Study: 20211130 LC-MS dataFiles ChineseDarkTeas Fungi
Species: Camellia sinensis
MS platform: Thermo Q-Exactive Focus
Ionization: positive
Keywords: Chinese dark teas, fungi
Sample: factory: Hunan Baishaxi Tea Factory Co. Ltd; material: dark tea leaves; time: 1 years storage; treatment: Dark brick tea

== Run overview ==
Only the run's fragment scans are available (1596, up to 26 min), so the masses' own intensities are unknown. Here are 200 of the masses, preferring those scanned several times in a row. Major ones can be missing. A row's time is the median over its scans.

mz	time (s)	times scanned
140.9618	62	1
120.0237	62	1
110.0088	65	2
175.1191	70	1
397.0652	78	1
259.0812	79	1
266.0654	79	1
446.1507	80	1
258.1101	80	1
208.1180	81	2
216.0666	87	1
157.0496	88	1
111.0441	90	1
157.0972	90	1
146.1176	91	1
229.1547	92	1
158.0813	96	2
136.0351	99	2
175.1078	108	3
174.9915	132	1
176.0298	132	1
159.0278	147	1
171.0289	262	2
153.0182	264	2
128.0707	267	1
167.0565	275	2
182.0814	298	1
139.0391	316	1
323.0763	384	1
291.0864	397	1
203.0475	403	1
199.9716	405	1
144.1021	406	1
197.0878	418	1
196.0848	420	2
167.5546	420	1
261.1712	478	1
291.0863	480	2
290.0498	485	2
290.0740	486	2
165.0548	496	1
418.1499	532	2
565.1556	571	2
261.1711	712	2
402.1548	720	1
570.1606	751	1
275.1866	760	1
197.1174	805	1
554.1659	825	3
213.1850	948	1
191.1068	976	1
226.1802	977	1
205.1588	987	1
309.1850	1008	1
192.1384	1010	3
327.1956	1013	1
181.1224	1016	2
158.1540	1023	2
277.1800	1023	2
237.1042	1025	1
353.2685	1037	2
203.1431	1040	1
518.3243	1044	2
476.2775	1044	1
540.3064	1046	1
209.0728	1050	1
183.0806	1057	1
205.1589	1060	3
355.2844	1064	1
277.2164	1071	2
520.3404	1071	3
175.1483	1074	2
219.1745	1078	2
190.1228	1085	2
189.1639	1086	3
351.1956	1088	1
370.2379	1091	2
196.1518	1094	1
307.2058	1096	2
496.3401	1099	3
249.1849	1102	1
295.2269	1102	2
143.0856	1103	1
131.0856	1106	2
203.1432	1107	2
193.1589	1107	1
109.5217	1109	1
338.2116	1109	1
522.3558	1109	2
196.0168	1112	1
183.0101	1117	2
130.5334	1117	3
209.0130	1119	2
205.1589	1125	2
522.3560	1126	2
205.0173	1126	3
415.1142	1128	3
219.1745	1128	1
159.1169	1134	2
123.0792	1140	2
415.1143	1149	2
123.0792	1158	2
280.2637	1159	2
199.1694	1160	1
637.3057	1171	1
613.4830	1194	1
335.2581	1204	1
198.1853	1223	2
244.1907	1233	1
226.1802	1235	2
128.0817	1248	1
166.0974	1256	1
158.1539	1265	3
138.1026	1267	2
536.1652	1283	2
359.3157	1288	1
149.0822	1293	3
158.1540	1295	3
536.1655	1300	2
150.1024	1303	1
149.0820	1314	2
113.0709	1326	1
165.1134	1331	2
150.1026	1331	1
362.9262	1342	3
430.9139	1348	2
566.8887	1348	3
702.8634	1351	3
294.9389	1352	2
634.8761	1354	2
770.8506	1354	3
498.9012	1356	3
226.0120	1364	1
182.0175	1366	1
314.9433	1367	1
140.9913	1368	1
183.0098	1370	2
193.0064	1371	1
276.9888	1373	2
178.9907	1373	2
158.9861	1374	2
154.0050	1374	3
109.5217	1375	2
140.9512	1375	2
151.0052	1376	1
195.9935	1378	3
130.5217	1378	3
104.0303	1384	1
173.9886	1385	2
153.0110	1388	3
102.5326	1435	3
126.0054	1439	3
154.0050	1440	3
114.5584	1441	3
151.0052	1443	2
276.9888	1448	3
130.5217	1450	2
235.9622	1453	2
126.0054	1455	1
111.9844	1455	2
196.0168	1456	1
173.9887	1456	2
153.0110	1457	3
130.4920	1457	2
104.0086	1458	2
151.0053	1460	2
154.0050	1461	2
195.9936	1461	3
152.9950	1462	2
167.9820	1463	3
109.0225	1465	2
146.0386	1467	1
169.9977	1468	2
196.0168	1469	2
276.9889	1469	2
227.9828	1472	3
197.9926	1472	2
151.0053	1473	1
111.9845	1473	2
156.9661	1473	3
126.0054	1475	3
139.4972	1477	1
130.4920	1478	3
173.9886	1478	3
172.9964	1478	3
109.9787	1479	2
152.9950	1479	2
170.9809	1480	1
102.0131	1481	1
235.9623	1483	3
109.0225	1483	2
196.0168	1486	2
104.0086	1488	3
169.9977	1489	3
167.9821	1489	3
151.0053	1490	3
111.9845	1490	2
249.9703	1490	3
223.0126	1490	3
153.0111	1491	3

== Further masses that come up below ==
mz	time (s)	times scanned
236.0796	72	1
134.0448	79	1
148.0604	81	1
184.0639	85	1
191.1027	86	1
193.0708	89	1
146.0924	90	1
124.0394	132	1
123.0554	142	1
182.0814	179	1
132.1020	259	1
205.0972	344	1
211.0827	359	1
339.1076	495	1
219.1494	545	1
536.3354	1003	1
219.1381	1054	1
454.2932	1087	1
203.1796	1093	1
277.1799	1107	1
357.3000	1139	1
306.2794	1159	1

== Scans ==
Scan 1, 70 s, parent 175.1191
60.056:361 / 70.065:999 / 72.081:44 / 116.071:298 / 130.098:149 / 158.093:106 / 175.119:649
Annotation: [M+H]+, C6H14N4O2, N=C(N)NCCCC(N)C(=O)O, Arginine [level 2]. (Organic acids and derivatives / Carboxylic acids and derivatives).
Peak formulas, by exact mass:
- 175.119 C6H15N4O2+ precursor
- 158.093 C6H12N3O2+ (loss of NH3)
- 130.098 C5H12N3O+ (loss of CH3NO)
- 116.071 C5H10NO2+ (loss of CH5N3)
- 72.081 C4H10N+ (loss of C2H5N3O2)
- 70.065 C4H8N+ (loss of C2H7N3O2)

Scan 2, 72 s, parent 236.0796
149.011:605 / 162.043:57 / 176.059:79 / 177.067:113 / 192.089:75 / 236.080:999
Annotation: Tentatively Hercynine, C[N+](C)(C)C(Cc1cnc[nH]1)C(=O)[O-] (C9H15N3O2, [M+K]+). Likely class: Carboxylic acids and derivatives. This ion alone may not settle the call.
Peak formulas, by exact mass:
- 236.080 C9H15KN3O2+ precursor
- 192.089 C8H15KN3+ (loss of CO2)
- 176.059 C7H11KN3+ (loss of C2H4O2)
- 162.043 C6H9KN3+ (loss of C3H6O2)
- 149.011 C5H6KN2O+ (loss of C4H9NO)

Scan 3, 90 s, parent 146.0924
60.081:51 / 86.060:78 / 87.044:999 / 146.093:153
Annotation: 4-guanidinobutanoic acid, C5H11N3O2, [M+H]+, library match (level 2). SMILES N=C(N)NCCCC(=O)O. (Organic acids and derivatives / Carboxylic acids and derivatives).
Peak formulas, by exact mass:
- 146.093 C5H12N3O2+ precursor
- 87.044 C4H7O2+ (loss of CH5N3)
- 86.060 C4H8NO+ (loss of CH4N2O)
- 60.081 C3H10N+ (loss of C2H2N2O2)

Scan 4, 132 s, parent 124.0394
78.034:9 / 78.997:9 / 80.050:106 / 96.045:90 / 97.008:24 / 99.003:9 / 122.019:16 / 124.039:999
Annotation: Likely nicotinic acid, O=C(O)c1cccnc1 (C6H5NO2, [M+H]+). Likely class: Pyridines and derivatives.
Possible structures for C6H5NO2 [M+H]+ (probability):
- nicotinic acid, O=C(O)c1cccnc1, p=0.87
- other, p=0.13
Peak formulas, by exact mass:
- 124.039 C6H6NO2+ precursor
- 96.045 C5H6NO+ (loss of CO)
- 80.050 C5H6N+ (loss of CO2)
- 78.034 C5H4N+ (loss of CH2O2)

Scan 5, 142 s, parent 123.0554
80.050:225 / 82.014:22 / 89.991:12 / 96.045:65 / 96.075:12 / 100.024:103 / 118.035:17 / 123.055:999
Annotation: Likely Nicotinamide, NC(=O)c1cccnc1 (C6H6N2O, [M+H]+). Likely class: Pyridines and derivatives.
Possible structures for C6H6N2O [M+H]+ (probability):
- Nicotinamide, NC(=O)c1cccnc1, p=0.89
- Isonicotinamide, NC(=O)c1ccncc1, p=0.04
- other, p=0.07
Peak formulas, by exact mass:
- 123.055 C6H7N2O+ precursor
- 96.045 C5H6NO+ (loss of HCN)
- 80.050 C5H6N+ (loss of HNCO)

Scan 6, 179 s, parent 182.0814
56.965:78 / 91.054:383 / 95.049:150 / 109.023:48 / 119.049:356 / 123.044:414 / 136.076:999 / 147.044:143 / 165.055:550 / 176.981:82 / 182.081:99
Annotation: Putatively Tyrosine (C9H11NO3, [M+H]+): NC(Cc1ccc(O)cc1)C(=O)O. Compound class: Organic acids and derivatives / Carboxylic acids and derivatives.
Peak formulas, by exact mass:
- 182.081 C9H12NO3+ precursor
- 165.055 C9H9O3+ (loss of NH3)
- 147.044 C9H7O2+ (loss of H2O + NH3)
- 136.076 C8H10NO+ (loss of CH2O2)
- 123.044 C7H7O2+ (loss of C2H5NO)
- 119.049 C8H7O+ (loss of CH5NO2)
- 95.049 C6H7O+ (loss of C3H5NO2)
- 91.054 C7H7+ (loss of C2H5NO3)

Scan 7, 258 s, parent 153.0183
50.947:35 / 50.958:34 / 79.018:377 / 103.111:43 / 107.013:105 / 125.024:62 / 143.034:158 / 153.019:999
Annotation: Best structure, with high confidence: Gallic acid, O=C(O)c1cc(O)c(O)c(O)c1 (C7H6O5, [M+H-H2O]+). Likely class: Benzene and substituted derivatives.
Possible structures for C7H6O5 [M+H-H2O]+ (probability):
- Gallic acid, O=C(O)c1cc(O)c(O)c(O)c1, p=0.96
- other, p=0.04
Peak formulas, by exact mass:
- 153.019 C7H5O4+ precursor
- 125.024 C6H5O3+ (loss of CO)
- 79.018 C5H3O+ (loss of C2H2O3)

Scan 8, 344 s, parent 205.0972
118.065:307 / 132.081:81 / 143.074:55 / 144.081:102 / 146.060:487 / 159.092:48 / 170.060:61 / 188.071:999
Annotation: Neutral formula C11H12N2O2 ([M+H]+); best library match Tryptophan, SMILES c1cccc2[nH]cc(CC(N)C(=O)O)c12. The isomer O=C(O)CNCc1c[nH]c2ccccc12 fits about as well. Class: Indoles and derivatives.
Peak formulas, by exact mass:
- 188.071 C11H10NO2+ (loss of NH3)
- 170.060 C11H8NO+ (loss of H2O + NH3)
- 159.092 C10H11N2+ (loss of CH2O2)
- 146.060 C9H8NO+ (loss of C2H5NO)
- 144.081 C10H10N+ (loss of CH3NO2)
- 132.081 C9H10N+ (loss of C2H3NO2)
- 118.065 C8H8N+ (loss of C3H5NO2)

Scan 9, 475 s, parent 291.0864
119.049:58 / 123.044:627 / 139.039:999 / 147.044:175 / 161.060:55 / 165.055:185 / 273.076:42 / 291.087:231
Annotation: epicatechin, C15H14O6, [M+H]+, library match (level 2). SMILES Oc1cc(O)c2c(c1)OC(c1ccc(O)c(O)c1)C(O)C2 The spectrum does not separate it from 3`,4,4`,5,7-Pentahydroxyflavan (Oc1cc(O)c2c(c1)OC(c1ccc(O)c(O)c1)CC2O). Compound class: Phenylpropanoids and polyketides > Flavonoids.
Peak formulas, by exact mass:
- 291.087 C15H15O6+ precursor
- 273.076 C15H13O5+ (loss of H2O)
- 165.055 C9H9O3+ (loss of C6H6O3)
- 161.060 C10H9O2+ (loss of C5H6O4)
- 147.044 C9H7O2+ (loss of C6H8O4)
- 139.039 C7H7O3+ (loss of C8H8O3)
- 123.044 C7H7O2+ (loss of C8H8O4)
- 119.049 C8H7O+ (loss of C7H8O5)

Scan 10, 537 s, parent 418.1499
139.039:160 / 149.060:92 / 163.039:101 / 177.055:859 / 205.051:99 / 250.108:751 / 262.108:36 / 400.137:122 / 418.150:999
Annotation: [M+H]+ of C21H23NO8: CCN1C(=O)CCC1c1c(O)cc(O)c2c1OC(c1cc(O)c(O)c(O)c1)C(O)C2, or an isomer much like it. Likely class: Flavonoids.
Possible structures for C21H23NO8 [M+H]+ (probability):
- CCN1C(=O)CCC1c1c(O)cc(O)c2c1OC(c1cc(O)c(O)c(O)c1)C(O)C2, p=0.24
- other, p=0.76
Peak formulas, by exact mass:
- 418.150 C21H24NO8+ precursor
- 262.108 C14H16NO4+ (loss of C7H8O4)
- 250.108 C13H16NO4+ (loss of C8H8O4)
- 205.051 C11H9O4+
- 177.055 C10H9O3+
- 163.039 C9H7O3+
- 149.060 C9H9O2+
- 139.039 C7H7O3+

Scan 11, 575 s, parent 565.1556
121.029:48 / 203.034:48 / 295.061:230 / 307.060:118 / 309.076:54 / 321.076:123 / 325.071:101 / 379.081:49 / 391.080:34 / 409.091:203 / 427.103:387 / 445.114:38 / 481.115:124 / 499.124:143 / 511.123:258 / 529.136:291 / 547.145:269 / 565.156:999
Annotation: [M+H]+ of C26H28O14: Isoschaftoside, O=c1cc(-c2ccc(O)cc2)oc2c(C3OC(CO)C(O)C(O)C3O)c(O)c(C3OCC(O)C(O)C3O)c(O)c12, or an isomer much like it. Likely class: Flavonoids.
Peak formulas, by exact mass:
- 565.156 C26H29O14+ precursor
- 547.145 C26H27O13+ (loss of H2O)
- 529.136 C26H25O12+ (loss of 2 H2O)
- 511.123 C26H23O11+ (loss of 3 H2O)
- 499.124 C25H23O11+
- 481.115 C25H21O10+
- 445.114 C22H21O10+ (loss of C4H8O4)
- 427.103 C22H19O9+ (loss of C4H10O5)
- 325.071 C18H13O6+
- 321.076 C19H13O5+
- 309.076 C18H13O5+
- 307.060 C18H11O5+
- 295.061 C17H11O5+
- 203.034 C11H7O4+
- 121.029 C7H5O2+

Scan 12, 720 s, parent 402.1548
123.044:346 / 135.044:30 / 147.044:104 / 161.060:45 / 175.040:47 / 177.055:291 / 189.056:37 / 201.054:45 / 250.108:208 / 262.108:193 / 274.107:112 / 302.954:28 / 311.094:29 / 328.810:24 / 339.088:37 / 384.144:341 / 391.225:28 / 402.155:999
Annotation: Tentatively Puerins I-IV, CCN1C(=O)CCC1c1c(O)cc(O)c2c1OC(c1ccc(O)c(O)c1)C(O)C2 (C21H23NO7, [M+H]+). Likely class: Flavonoids.
Possible structures for C21H23NO7 [M+H]+ (probability):
- Puerins I-IV, CCN1C(=O)CCC1c1c(O)cc(O)c2c1OC(c1ccc(O)c(O)c1)C(O)C2, p=0.60
- CCN1C(=O)CCC1c1c(O)cc2c(c1O)CC(O)C(c1ccc(O)c(O)c1)O2 (in silico), p=0.03
- other, p=0.37
Peak formulas, by exact mass:
- 402.155 C21H24NO7+ precursor
- 384.144 C21H22NO6+ (loss of H2O)
- 339.088 C19H15O6+
- 274.107 C15H16NO4+ (loss of C6H8O3)
- 262.108 C14H16NO4+ (loss of C7H8O3)
- 250.108 C13H16NO4+ (loss of C8H8O3)
- 201.054 C12H9O3+
- 189.056 C11H9O3+
- 177.055 C10H9O3+
- 175.040 C10H7O3+
- 161.060 C10H9O2+
- 147.044 C9H7O2+
- 135.044 C8H7O2+
- 123.044 C7H7O2+

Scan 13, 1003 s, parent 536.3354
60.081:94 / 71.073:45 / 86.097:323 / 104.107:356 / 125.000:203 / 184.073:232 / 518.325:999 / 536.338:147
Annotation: A weak lead: LPC 18:2;O, C26H50NO8P, [M+H]+.
Peak formulas, by exact mass:
- 536.338 C26H51NO8P+ precursor
- 518.325 C26H49NO7P+ (loss of H2O)
- 184.073 C5H15NO4P+
- 125.000 C2H6O4P+
- 104.107 C5H14NO+
- 86.097 C5H12N+
- 60.081 C3H10N+

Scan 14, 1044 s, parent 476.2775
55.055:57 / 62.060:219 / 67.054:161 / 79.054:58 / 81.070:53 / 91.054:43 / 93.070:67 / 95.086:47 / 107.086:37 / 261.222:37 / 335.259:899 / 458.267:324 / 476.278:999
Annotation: Fragments are those of a lysophosphatidylethanolamine. Mass fits LPE 18:3, C23H42NO7P, as [M+H]+.
Peak formulas, by exact mass:
- 476.278 C23H43NO7P+ precursor
- 458.267 C23H41NO6P+ (loss of H2O)
- 335.259 C21H35O3+ (loss of C2H8NO4P)
- 261.222 C18H29O+
- 107.086 C8H11+
- 95.086 C7H11+
- 93.070 C7H9+
- 91.054 C7H7+
- 81.070 C6H9+
- 79.054 C6H7+
- 67.054 C5H7+
- 62.060 C2H8NO+
- 55.055 C4H7+

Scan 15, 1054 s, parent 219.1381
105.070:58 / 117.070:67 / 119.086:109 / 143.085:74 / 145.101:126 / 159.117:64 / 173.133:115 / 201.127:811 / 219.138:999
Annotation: [M+H]+ of C14H18O2; a weak lead is Pterosin B, Cc1cc2c(c(C)c1CCO)C(=O)C(C)C2 or something close to it.
Possible structures for C14H18O2 [M+H]+ (probability):
- Pterosin B, Cc1cc2c(c(C)c1CCO)C(=O)C(C)C2, p=0.45
- 5-ethyl-3-hydroxy-3,8-dimethyl-1,2-dihydroazulen-6-one, CCc1cc2c(c(C)cc1=O)CCC2(C)O, p=0.03
- other, p=0.52
Peak formulas, by exact mass:
- 219.138 C14H19O2+ precursor
- 201.127 C14H17O+ (loss of H2O)
- 173.133 C13H17+ (loss of CH2O2)
- 159.117 C12H15+ (loss of C2H4O2)
- 145.101 C11H13+ (loss of C3H6O2)
- 143.085 C11H11+ (loss of C3H8O2)
- 119.086 C9H11+ (loss of C5H8O2)
- 117.070 C9H9+ (loss of C5H10O2)
- 105.070 C8H9+ (loss of C6H10O2)

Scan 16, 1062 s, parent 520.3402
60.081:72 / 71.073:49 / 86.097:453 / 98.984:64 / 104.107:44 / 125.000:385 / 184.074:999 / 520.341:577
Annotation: Lipid: LPC 18:2 (C26H50NO7P, [M+H]+). Double-bond position and branching are not determined.
Peak formulas, by exact mass:
- 520.341 C26H51NO7P+ precursor
- 184.074 C5H15NO4P+
- 125.000 C2H6O4P+
- 104.107 C5H14NO+
- 98.984 H4O4P+
- 86.097 C5H12N+
- 60.081 C3H10N+

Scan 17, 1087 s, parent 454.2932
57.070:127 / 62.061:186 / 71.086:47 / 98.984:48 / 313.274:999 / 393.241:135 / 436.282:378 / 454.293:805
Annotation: LPE 16:0, C21H44NO7P, [M+H]+; lysophosphatidylethanolamine by its class-specific fragments.
Peak formulas, by exact mass:
- 454.293 C21H45NO7P+ precursor
- 436.282 C21H43NO6P+ (loss of H2O)
- 393.241 C19H38O6P+ (loss of C2H7NO)
- 313.274 C19H37O3+ (loss of C2H8NO4P)
- 98.984 H4O4P+
- 71.086 C5H11+
- 62.061 C2H8NO+
- 57.070 C4H9+

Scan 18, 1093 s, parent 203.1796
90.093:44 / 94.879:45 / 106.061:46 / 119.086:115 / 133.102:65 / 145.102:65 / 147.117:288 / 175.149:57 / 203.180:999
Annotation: Best structure, with high confidence: 2,6-di-tert-butyl-4-methylphenol, Cc1cc(C(C)(C)C)c(O)c(C(C)(C)C)c1 (C15H24O, [M+H-H2O]+).
Possible structures for C15H24O [M+H-H2O]+ (probability):
- 2,6-di-tert-butyl-4-methylphenol, Cc1cc(C(C)(C)C)c(O)c(C(C)(C)C)c1, p=0.96
- other, p=0.04
Peak formulas, by exact mass:
- 203.180 C15H23+ precursor
- 175.149 C13H19+ (loss of C2H4)
- 147.117 C11H15+ (loss of C4H8)
- 145.102 C11H13+ (loss of C4H10)
- 133.102 C10H13+ (loss of C5H10)
- 119.086 C9H11+ (loss of C6H12)

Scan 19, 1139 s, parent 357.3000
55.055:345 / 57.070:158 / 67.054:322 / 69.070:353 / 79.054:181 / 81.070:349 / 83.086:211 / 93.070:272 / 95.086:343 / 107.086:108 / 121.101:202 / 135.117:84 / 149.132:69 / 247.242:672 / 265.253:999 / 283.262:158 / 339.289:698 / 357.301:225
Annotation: [M+H]+ of MG 18:1, C21H40O4.
Peak formulas, by exact mass:
- 357.301 C21H41O4+ precursor
- 339.289 C21H39O3+ (loss of H2O)
- 265.253 C18H33O+ (loss of C3H8O3)
- 247.242 C18H31+
- 149.132 C11H17+
- 135.117 C10H15+
- 121.101 C9H13+
- 107.086 C8H11+
- 95.086 C7H11+
- 93.070 C7H9+
- 83.086 C6H11+
- 81.070 C6H9+
- 79.054 C6H7+
- 69.070 C5H9+
- 67.054 C5H7+
- 57.070 C4H9+
- 55.055 C4H7+

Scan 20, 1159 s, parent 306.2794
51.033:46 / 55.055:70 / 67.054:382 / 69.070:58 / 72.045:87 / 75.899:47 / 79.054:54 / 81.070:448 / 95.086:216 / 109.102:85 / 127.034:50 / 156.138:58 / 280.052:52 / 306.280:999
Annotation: A weak lead: FA 18:3 amide of ethylamine, C20H35NO, [M+H]+.
Peak formulas, by exact mass:
- 306.280 C20H36NO+ precursor
- 156.138 C9H18NO+ (loss of C11H18)
- 109.102 C8H13+ (loss of C12H23NO)
- 95.086 C7H11+
- 81.070 C6H9+
- 79.054 C6H7+
- 72.045 C3H6NO+
- 69.070 C5H9+
- 67.054 C5H7+
- 55.055 C4H7+

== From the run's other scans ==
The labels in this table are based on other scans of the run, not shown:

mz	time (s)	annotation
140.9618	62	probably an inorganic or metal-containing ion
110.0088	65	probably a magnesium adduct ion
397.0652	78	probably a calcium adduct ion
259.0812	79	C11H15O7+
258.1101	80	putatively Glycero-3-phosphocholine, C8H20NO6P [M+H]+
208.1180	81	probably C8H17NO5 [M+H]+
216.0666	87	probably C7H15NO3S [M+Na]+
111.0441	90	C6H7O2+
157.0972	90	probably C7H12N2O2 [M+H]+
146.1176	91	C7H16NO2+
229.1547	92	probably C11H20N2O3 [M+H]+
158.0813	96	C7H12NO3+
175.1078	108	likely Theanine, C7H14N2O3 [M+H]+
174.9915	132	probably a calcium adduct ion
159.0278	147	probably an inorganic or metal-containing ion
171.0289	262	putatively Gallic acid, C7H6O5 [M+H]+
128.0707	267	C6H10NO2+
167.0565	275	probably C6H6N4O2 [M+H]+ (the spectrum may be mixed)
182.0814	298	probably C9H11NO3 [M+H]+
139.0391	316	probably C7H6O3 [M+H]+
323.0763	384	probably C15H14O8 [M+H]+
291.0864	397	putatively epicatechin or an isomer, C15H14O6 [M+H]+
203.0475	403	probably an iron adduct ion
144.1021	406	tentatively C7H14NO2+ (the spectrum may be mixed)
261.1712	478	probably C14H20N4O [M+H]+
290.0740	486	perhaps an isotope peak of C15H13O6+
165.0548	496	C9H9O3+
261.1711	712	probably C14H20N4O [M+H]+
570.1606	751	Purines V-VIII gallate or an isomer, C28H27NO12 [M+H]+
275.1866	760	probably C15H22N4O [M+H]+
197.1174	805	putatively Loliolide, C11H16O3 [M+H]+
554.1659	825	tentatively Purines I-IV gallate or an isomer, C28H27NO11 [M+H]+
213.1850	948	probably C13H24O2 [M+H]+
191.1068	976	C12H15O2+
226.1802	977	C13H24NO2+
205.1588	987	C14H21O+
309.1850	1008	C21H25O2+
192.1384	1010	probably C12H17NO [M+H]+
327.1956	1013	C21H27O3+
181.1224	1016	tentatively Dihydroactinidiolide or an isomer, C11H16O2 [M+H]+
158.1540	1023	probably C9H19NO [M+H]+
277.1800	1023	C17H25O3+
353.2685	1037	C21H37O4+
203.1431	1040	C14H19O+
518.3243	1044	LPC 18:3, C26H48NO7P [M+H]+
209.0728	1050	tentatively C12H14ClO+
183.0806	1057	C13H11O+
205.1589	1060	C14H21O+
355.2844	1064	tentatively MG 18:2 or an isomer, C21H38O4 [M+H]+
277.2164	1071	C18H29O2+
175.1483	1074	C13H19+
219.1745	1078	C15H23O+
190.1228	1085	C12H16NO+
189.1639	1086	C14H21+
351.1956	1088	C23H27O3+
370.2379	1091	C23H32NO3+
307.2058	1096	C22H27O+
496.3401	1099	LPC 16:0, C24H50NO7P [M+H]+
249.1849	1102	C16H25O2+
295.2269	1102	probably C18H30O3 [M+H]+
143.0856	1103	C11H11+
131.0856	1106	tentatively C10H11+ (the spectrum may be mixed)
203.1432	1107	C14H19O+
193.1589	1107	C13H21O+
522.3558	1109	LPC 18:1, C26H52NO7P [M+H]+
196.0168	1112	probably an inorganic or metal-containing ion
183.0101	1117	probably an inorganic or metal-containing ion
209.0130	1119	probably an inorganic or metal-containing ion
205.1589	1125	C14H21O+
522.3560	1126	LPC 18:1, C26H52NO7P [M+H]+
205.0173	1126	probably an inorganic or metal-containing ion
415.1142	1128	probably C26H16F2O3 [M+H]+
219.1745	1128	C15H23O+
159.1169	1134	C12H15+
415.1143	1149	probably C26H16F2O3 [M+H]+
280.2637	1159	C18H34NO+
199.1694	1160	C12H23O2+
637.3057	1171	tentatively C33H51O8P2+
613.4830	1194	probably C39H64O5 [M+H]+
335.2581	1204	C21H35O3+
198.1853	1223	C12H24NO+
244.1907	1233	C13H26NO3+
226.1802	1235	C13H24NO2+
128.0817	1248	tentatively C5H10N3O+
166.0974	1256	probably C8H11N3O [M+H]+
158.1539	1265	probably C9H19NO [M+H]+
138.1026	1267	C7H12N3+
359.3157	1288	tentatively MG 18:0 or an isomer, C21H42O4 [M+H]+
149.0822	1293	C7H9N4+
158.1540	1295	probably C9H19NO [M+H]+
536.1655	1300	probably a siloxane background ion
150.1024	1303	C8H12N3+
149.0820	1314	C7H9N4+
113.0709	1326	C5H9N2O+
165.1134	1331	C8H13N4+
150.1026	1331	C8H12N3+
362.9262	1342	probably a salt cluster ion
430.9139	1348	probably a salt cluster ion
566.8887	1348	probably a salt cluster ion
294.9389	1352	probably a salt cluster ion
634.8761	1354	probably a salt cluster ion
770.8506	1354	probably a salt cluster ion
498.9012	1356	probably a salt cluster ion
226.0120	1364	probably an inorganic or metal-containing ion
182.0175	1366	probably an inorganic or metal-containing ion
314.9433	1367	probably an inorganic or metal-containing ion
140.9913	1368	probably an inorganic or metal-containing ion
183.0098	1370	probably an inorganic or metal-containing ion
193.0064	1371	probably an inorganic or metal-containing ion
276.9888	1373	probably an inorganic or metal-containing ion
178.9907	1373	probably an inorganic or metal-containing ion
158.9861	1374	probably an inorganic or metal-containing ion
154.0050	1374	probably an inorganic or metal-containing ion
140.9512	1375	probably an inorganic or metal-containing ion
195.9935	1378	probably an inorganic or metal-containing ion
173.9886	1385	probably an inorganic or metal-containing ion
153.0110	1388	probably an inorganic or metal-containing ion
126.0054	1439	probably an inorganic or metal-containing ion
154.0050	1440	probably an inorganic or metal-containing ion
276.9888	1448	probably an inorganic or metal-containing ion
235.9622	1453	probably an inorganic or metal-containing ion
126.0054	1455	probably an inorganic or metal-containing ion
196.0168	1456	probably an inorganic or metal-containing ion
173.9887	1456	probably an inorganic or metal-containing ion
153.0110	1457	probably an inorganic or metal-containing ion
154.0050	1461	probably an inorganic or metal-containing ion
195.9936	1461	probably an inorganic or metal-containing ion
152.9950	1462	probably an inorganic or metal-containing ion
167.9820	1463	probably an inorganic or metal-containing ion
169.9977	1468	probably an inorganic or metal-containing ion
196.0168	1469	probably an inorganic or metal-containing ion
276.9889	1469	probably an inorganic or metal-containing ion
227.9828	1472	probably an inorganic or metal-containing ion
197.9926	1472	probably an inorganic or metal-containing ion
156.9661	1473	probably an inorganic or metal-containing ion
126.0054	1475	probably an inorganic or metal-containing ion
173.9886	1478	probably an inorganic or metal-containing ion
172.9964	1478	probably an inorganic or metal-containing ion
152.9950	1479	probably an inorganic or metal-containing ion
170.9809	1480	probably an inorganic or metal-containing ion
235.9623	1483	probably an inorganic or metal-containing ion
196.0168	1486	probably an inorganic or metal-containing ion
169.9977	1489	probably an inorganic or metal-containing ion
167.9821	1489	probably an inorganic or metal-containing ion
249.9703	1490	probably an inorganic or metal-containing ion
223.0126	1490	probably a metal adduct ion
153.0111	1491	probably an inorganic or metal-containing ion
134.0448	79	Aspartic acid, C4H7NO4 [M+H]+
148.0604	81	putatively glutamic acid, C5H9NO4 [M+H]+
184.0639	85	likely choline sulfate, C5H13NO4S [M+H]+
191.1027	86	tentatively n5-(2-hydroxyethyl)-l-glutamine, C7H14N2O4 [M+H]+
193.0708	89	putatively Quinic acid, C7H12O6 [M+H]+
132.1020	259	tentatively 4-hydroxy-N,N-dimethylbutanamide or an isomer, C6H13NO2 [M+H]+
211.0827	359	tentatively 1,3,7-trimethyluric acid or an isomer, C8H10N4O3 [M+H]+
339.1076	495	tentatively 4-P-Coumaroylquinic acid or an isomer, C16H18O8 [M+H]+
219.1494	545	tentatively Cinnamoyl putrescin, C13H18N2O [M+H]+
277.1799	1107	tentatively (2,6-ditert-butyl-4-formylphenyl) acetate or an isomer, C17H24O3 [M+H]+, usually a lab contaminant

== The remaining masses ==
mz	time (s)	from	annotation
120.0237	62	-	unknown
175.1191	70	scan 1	putatively Arginine, C6H14N4O2 [M+H]+
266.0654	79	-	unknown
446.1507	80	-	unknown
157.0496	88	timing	probably [M+H-2H2O]+ of the molecule that gives 193.0708 (putatively Quinic acid)
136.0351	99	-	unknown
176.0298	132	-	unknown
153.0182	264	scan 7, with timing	probably [M+H-H2O]+ of the molecule that gives 171.0289 (putatively Gallic acid)
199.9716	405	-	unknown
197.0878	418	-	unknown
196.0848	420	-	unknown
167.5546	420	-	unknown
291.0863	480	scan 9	putatively epicatechin or an isomer, C15H14O6 [M+H]+
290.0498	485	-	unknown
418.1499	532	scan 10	CCN1C(=O)CCC1c1c(O)cc(O)c2c1OC(c1cc(O)c(O)c(O)c1)C(O)C2 or an isomer, C21H23NO8 [M+H]+
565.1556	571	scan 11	Isoschaftoside or an isomer, C26H28O14 [M+H]+
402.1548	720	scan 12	tentatively Puerins I-IV, C21H23NO7 [M+H]+
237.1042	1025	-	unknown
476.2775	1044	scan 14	LPE 18:3, C23H42NO7P [M+H]+
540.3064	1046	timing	probably [M+Na]+ of the molecule that gives 518.3243 (LPC 18:3)
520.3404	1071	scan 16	LPC 18:2, C26H50NO7P [M+H]+
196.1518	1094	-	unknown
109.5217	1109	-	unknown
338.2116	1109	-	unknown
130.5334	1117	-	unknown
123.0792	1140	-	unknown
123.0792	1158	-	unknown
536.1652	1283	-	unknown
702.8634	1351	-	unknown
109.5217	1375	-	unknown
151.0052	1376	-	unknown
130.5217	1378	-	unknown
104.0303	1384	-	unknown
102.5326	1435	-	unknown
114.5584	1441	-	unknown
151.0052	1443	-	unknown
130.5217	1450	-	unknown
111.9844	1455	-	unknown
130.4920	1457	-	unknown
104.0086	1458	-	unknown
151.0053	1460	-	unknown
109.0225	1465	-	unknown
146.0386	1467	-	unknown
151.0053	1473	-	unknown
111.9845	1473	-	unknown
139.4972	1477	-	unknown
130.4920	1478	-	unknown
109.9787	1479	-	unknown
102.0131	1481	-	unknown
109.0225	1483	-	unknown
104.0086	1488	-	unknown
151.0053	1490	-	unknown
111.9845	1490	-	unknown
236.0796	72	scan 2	tentatively Hercynine, C9H15N3O2 [M+K]+
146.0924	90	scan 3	putatively 4-guanidinobutanoic acid, C5H11N3O2 [M+H]+
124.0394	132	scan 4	likely nicotinic acid, C6H5NO2 [M+H]+
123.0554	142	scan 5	likely Nicotinamide, C6H6N2O [M+H]+
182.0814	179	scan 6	putatively Tyrosine, C9H11NO3 [M+H]+
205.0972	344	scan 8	putatively Tryptophan or an isomer, C11H12N2O2 [M+H]+
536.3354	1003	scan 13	tentatively LPC 18:2;O, C26H50NO8P [M+H]+
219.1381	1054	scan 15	tentatively Pterosin B or an isomer, C14H18O2 [M+H]+
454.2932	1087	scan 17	LPE 16:0, C21H44NO7P [M+H]+
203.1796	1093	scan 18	2,6-di-tert-butyl-4-methylphenol, C15H24O [M+H-H2O]+, usually a lab contaminant
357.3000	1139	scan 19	MG 18:1, C21H40O4 [M+H]+
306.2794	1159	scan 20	tentatively FA 18:3 amide of ethylamine, C20H35NO [M+H]+

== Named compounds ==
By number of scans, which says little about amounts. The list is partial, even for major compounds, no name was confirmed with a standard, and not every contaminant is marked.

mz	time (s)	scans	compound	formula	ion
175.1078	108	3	likely Theanine	C7H14N2O3	[M+H]+
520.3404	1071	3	LPC 18:2	C26H50NO7P	[M+H]+
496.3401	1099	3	LPC 16:0	C24H50NO7P	[M+H]+
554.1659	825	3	tentatively Purines I-IV gallate or an isomer	C28H27NO11	[M+H]+
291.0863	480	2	putatively epicatechin or an isomer	C15H14O6	[M+H]+
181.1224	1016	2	tentatively Dihydroactinidiolide or an isomer	C11H16O2	[M+H]+
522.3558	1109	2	LPC 18:1	C26H52NO7P	[M+H]+
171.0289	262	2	putatively Gallic acid	C7H6O5	[M+H]+
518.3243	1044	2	LPC 18:3	C26H48NO7P	[M+H]+
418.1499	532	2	CCN1C(=O)CCC1c1c(O)cc(O)c2c1OC(c1cc(O)c(O)c(O)c1)C(O)C2 or an isomer	C21H23NO8	[M+H]+
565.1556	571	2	Isoschaftoside or an isomer	C26H28O14	[M+H]+
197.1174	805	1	putatively Loliolide	C11H16O3	[M+H]+
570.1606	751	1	Purines V-VIII gallate or an isomer	C28H27NO12	[M+H]+
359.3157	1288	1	tentatively MG 18:0 or an isomer	C21H42O4	[M+H]+
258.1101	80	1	putatively Glycero-3-phosphocholine	C8H20NO6P	[M+H]+
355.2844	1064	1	tentatively MG 18:2 or an isomer	C21H38O4	[M+H]+
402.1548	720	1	tentatively Puerins I-IV	C21H23NO7	[M+H]+
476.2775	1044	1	LPE 18:3	C23H42NO7P	[M+H]+
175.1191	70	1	putatively Arginine	C6H14N4O2	[M+H]+
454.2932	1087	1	LPE 16:0	C21H44NO7P	[M+H]+
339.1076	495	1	tentatively 4-P-Coumaroylquinic acid or an isomer	C16H18O8	[M+H]+
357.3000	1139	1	MG 18:1	C21H40O4	[M+H]+
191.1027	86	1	tentatively n5-(2-hydroxyethyl)-l-glutamine	C7H14N2O4	[M+H]+
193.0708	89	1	putatively Quinic acid	C7H12O6	[M+H]+
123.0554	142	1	likely Nicotinamide	C6H6N2O	[M+H]+
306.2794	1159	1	tentatively FA 18:3 amide of ethylamine	C20H35NO	[M+H]+
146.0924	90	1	putatively 4-guanidinobutanoic acid	C5H11N3O2	[M+H]+
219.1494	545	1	tentatively Cinnamoyl putrescin	C13H18N2O	[M+H]+
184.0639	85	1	likely choline sulfate	C5H13NO4S	[M+H]+
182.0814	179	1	putatively Tyrosine	C9H11NO3	[M+H]+
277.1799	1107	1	tentatively (2,6-ditert-butyl-4-formylphenyl) acetate or an isomer, usually a lab contaminant	C17H24O3	[M+H]+
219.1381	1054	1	tentatively Pterosin B or an isomer	C14H18O2	[M+H]+
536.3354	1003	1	tentatively LPC 18:2;O	C26H50NO8P	[M+H]+
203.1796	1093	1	2,6-di-tert-butyl-4-methylphenol, usually a lab contaminant	C15H24O	[M+H-H2O]+
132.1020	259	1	tentatively 4-hydroxy-N,N-dimethylbutanamide or an isomer	C6H13NO2	[M+H]+
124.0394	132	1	likely nicotinic acid	C6H5NO2	[M+H]+
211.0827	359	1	tentatively 1,3,7-trimethyluric acid or an isomer	C8H10N4O3	[M+H]+
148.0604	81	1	putatively glutamic acid	C5H9NO4	[M+H]+
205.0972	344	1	putatively Tryptophan or an isomer	C11H12N2O2	[M+H]+
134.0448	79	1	Aspartic acid	C4H7NO4	[M+H]+
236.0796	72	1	tentatively Hercynine	C9H15N3O2	[M+K]+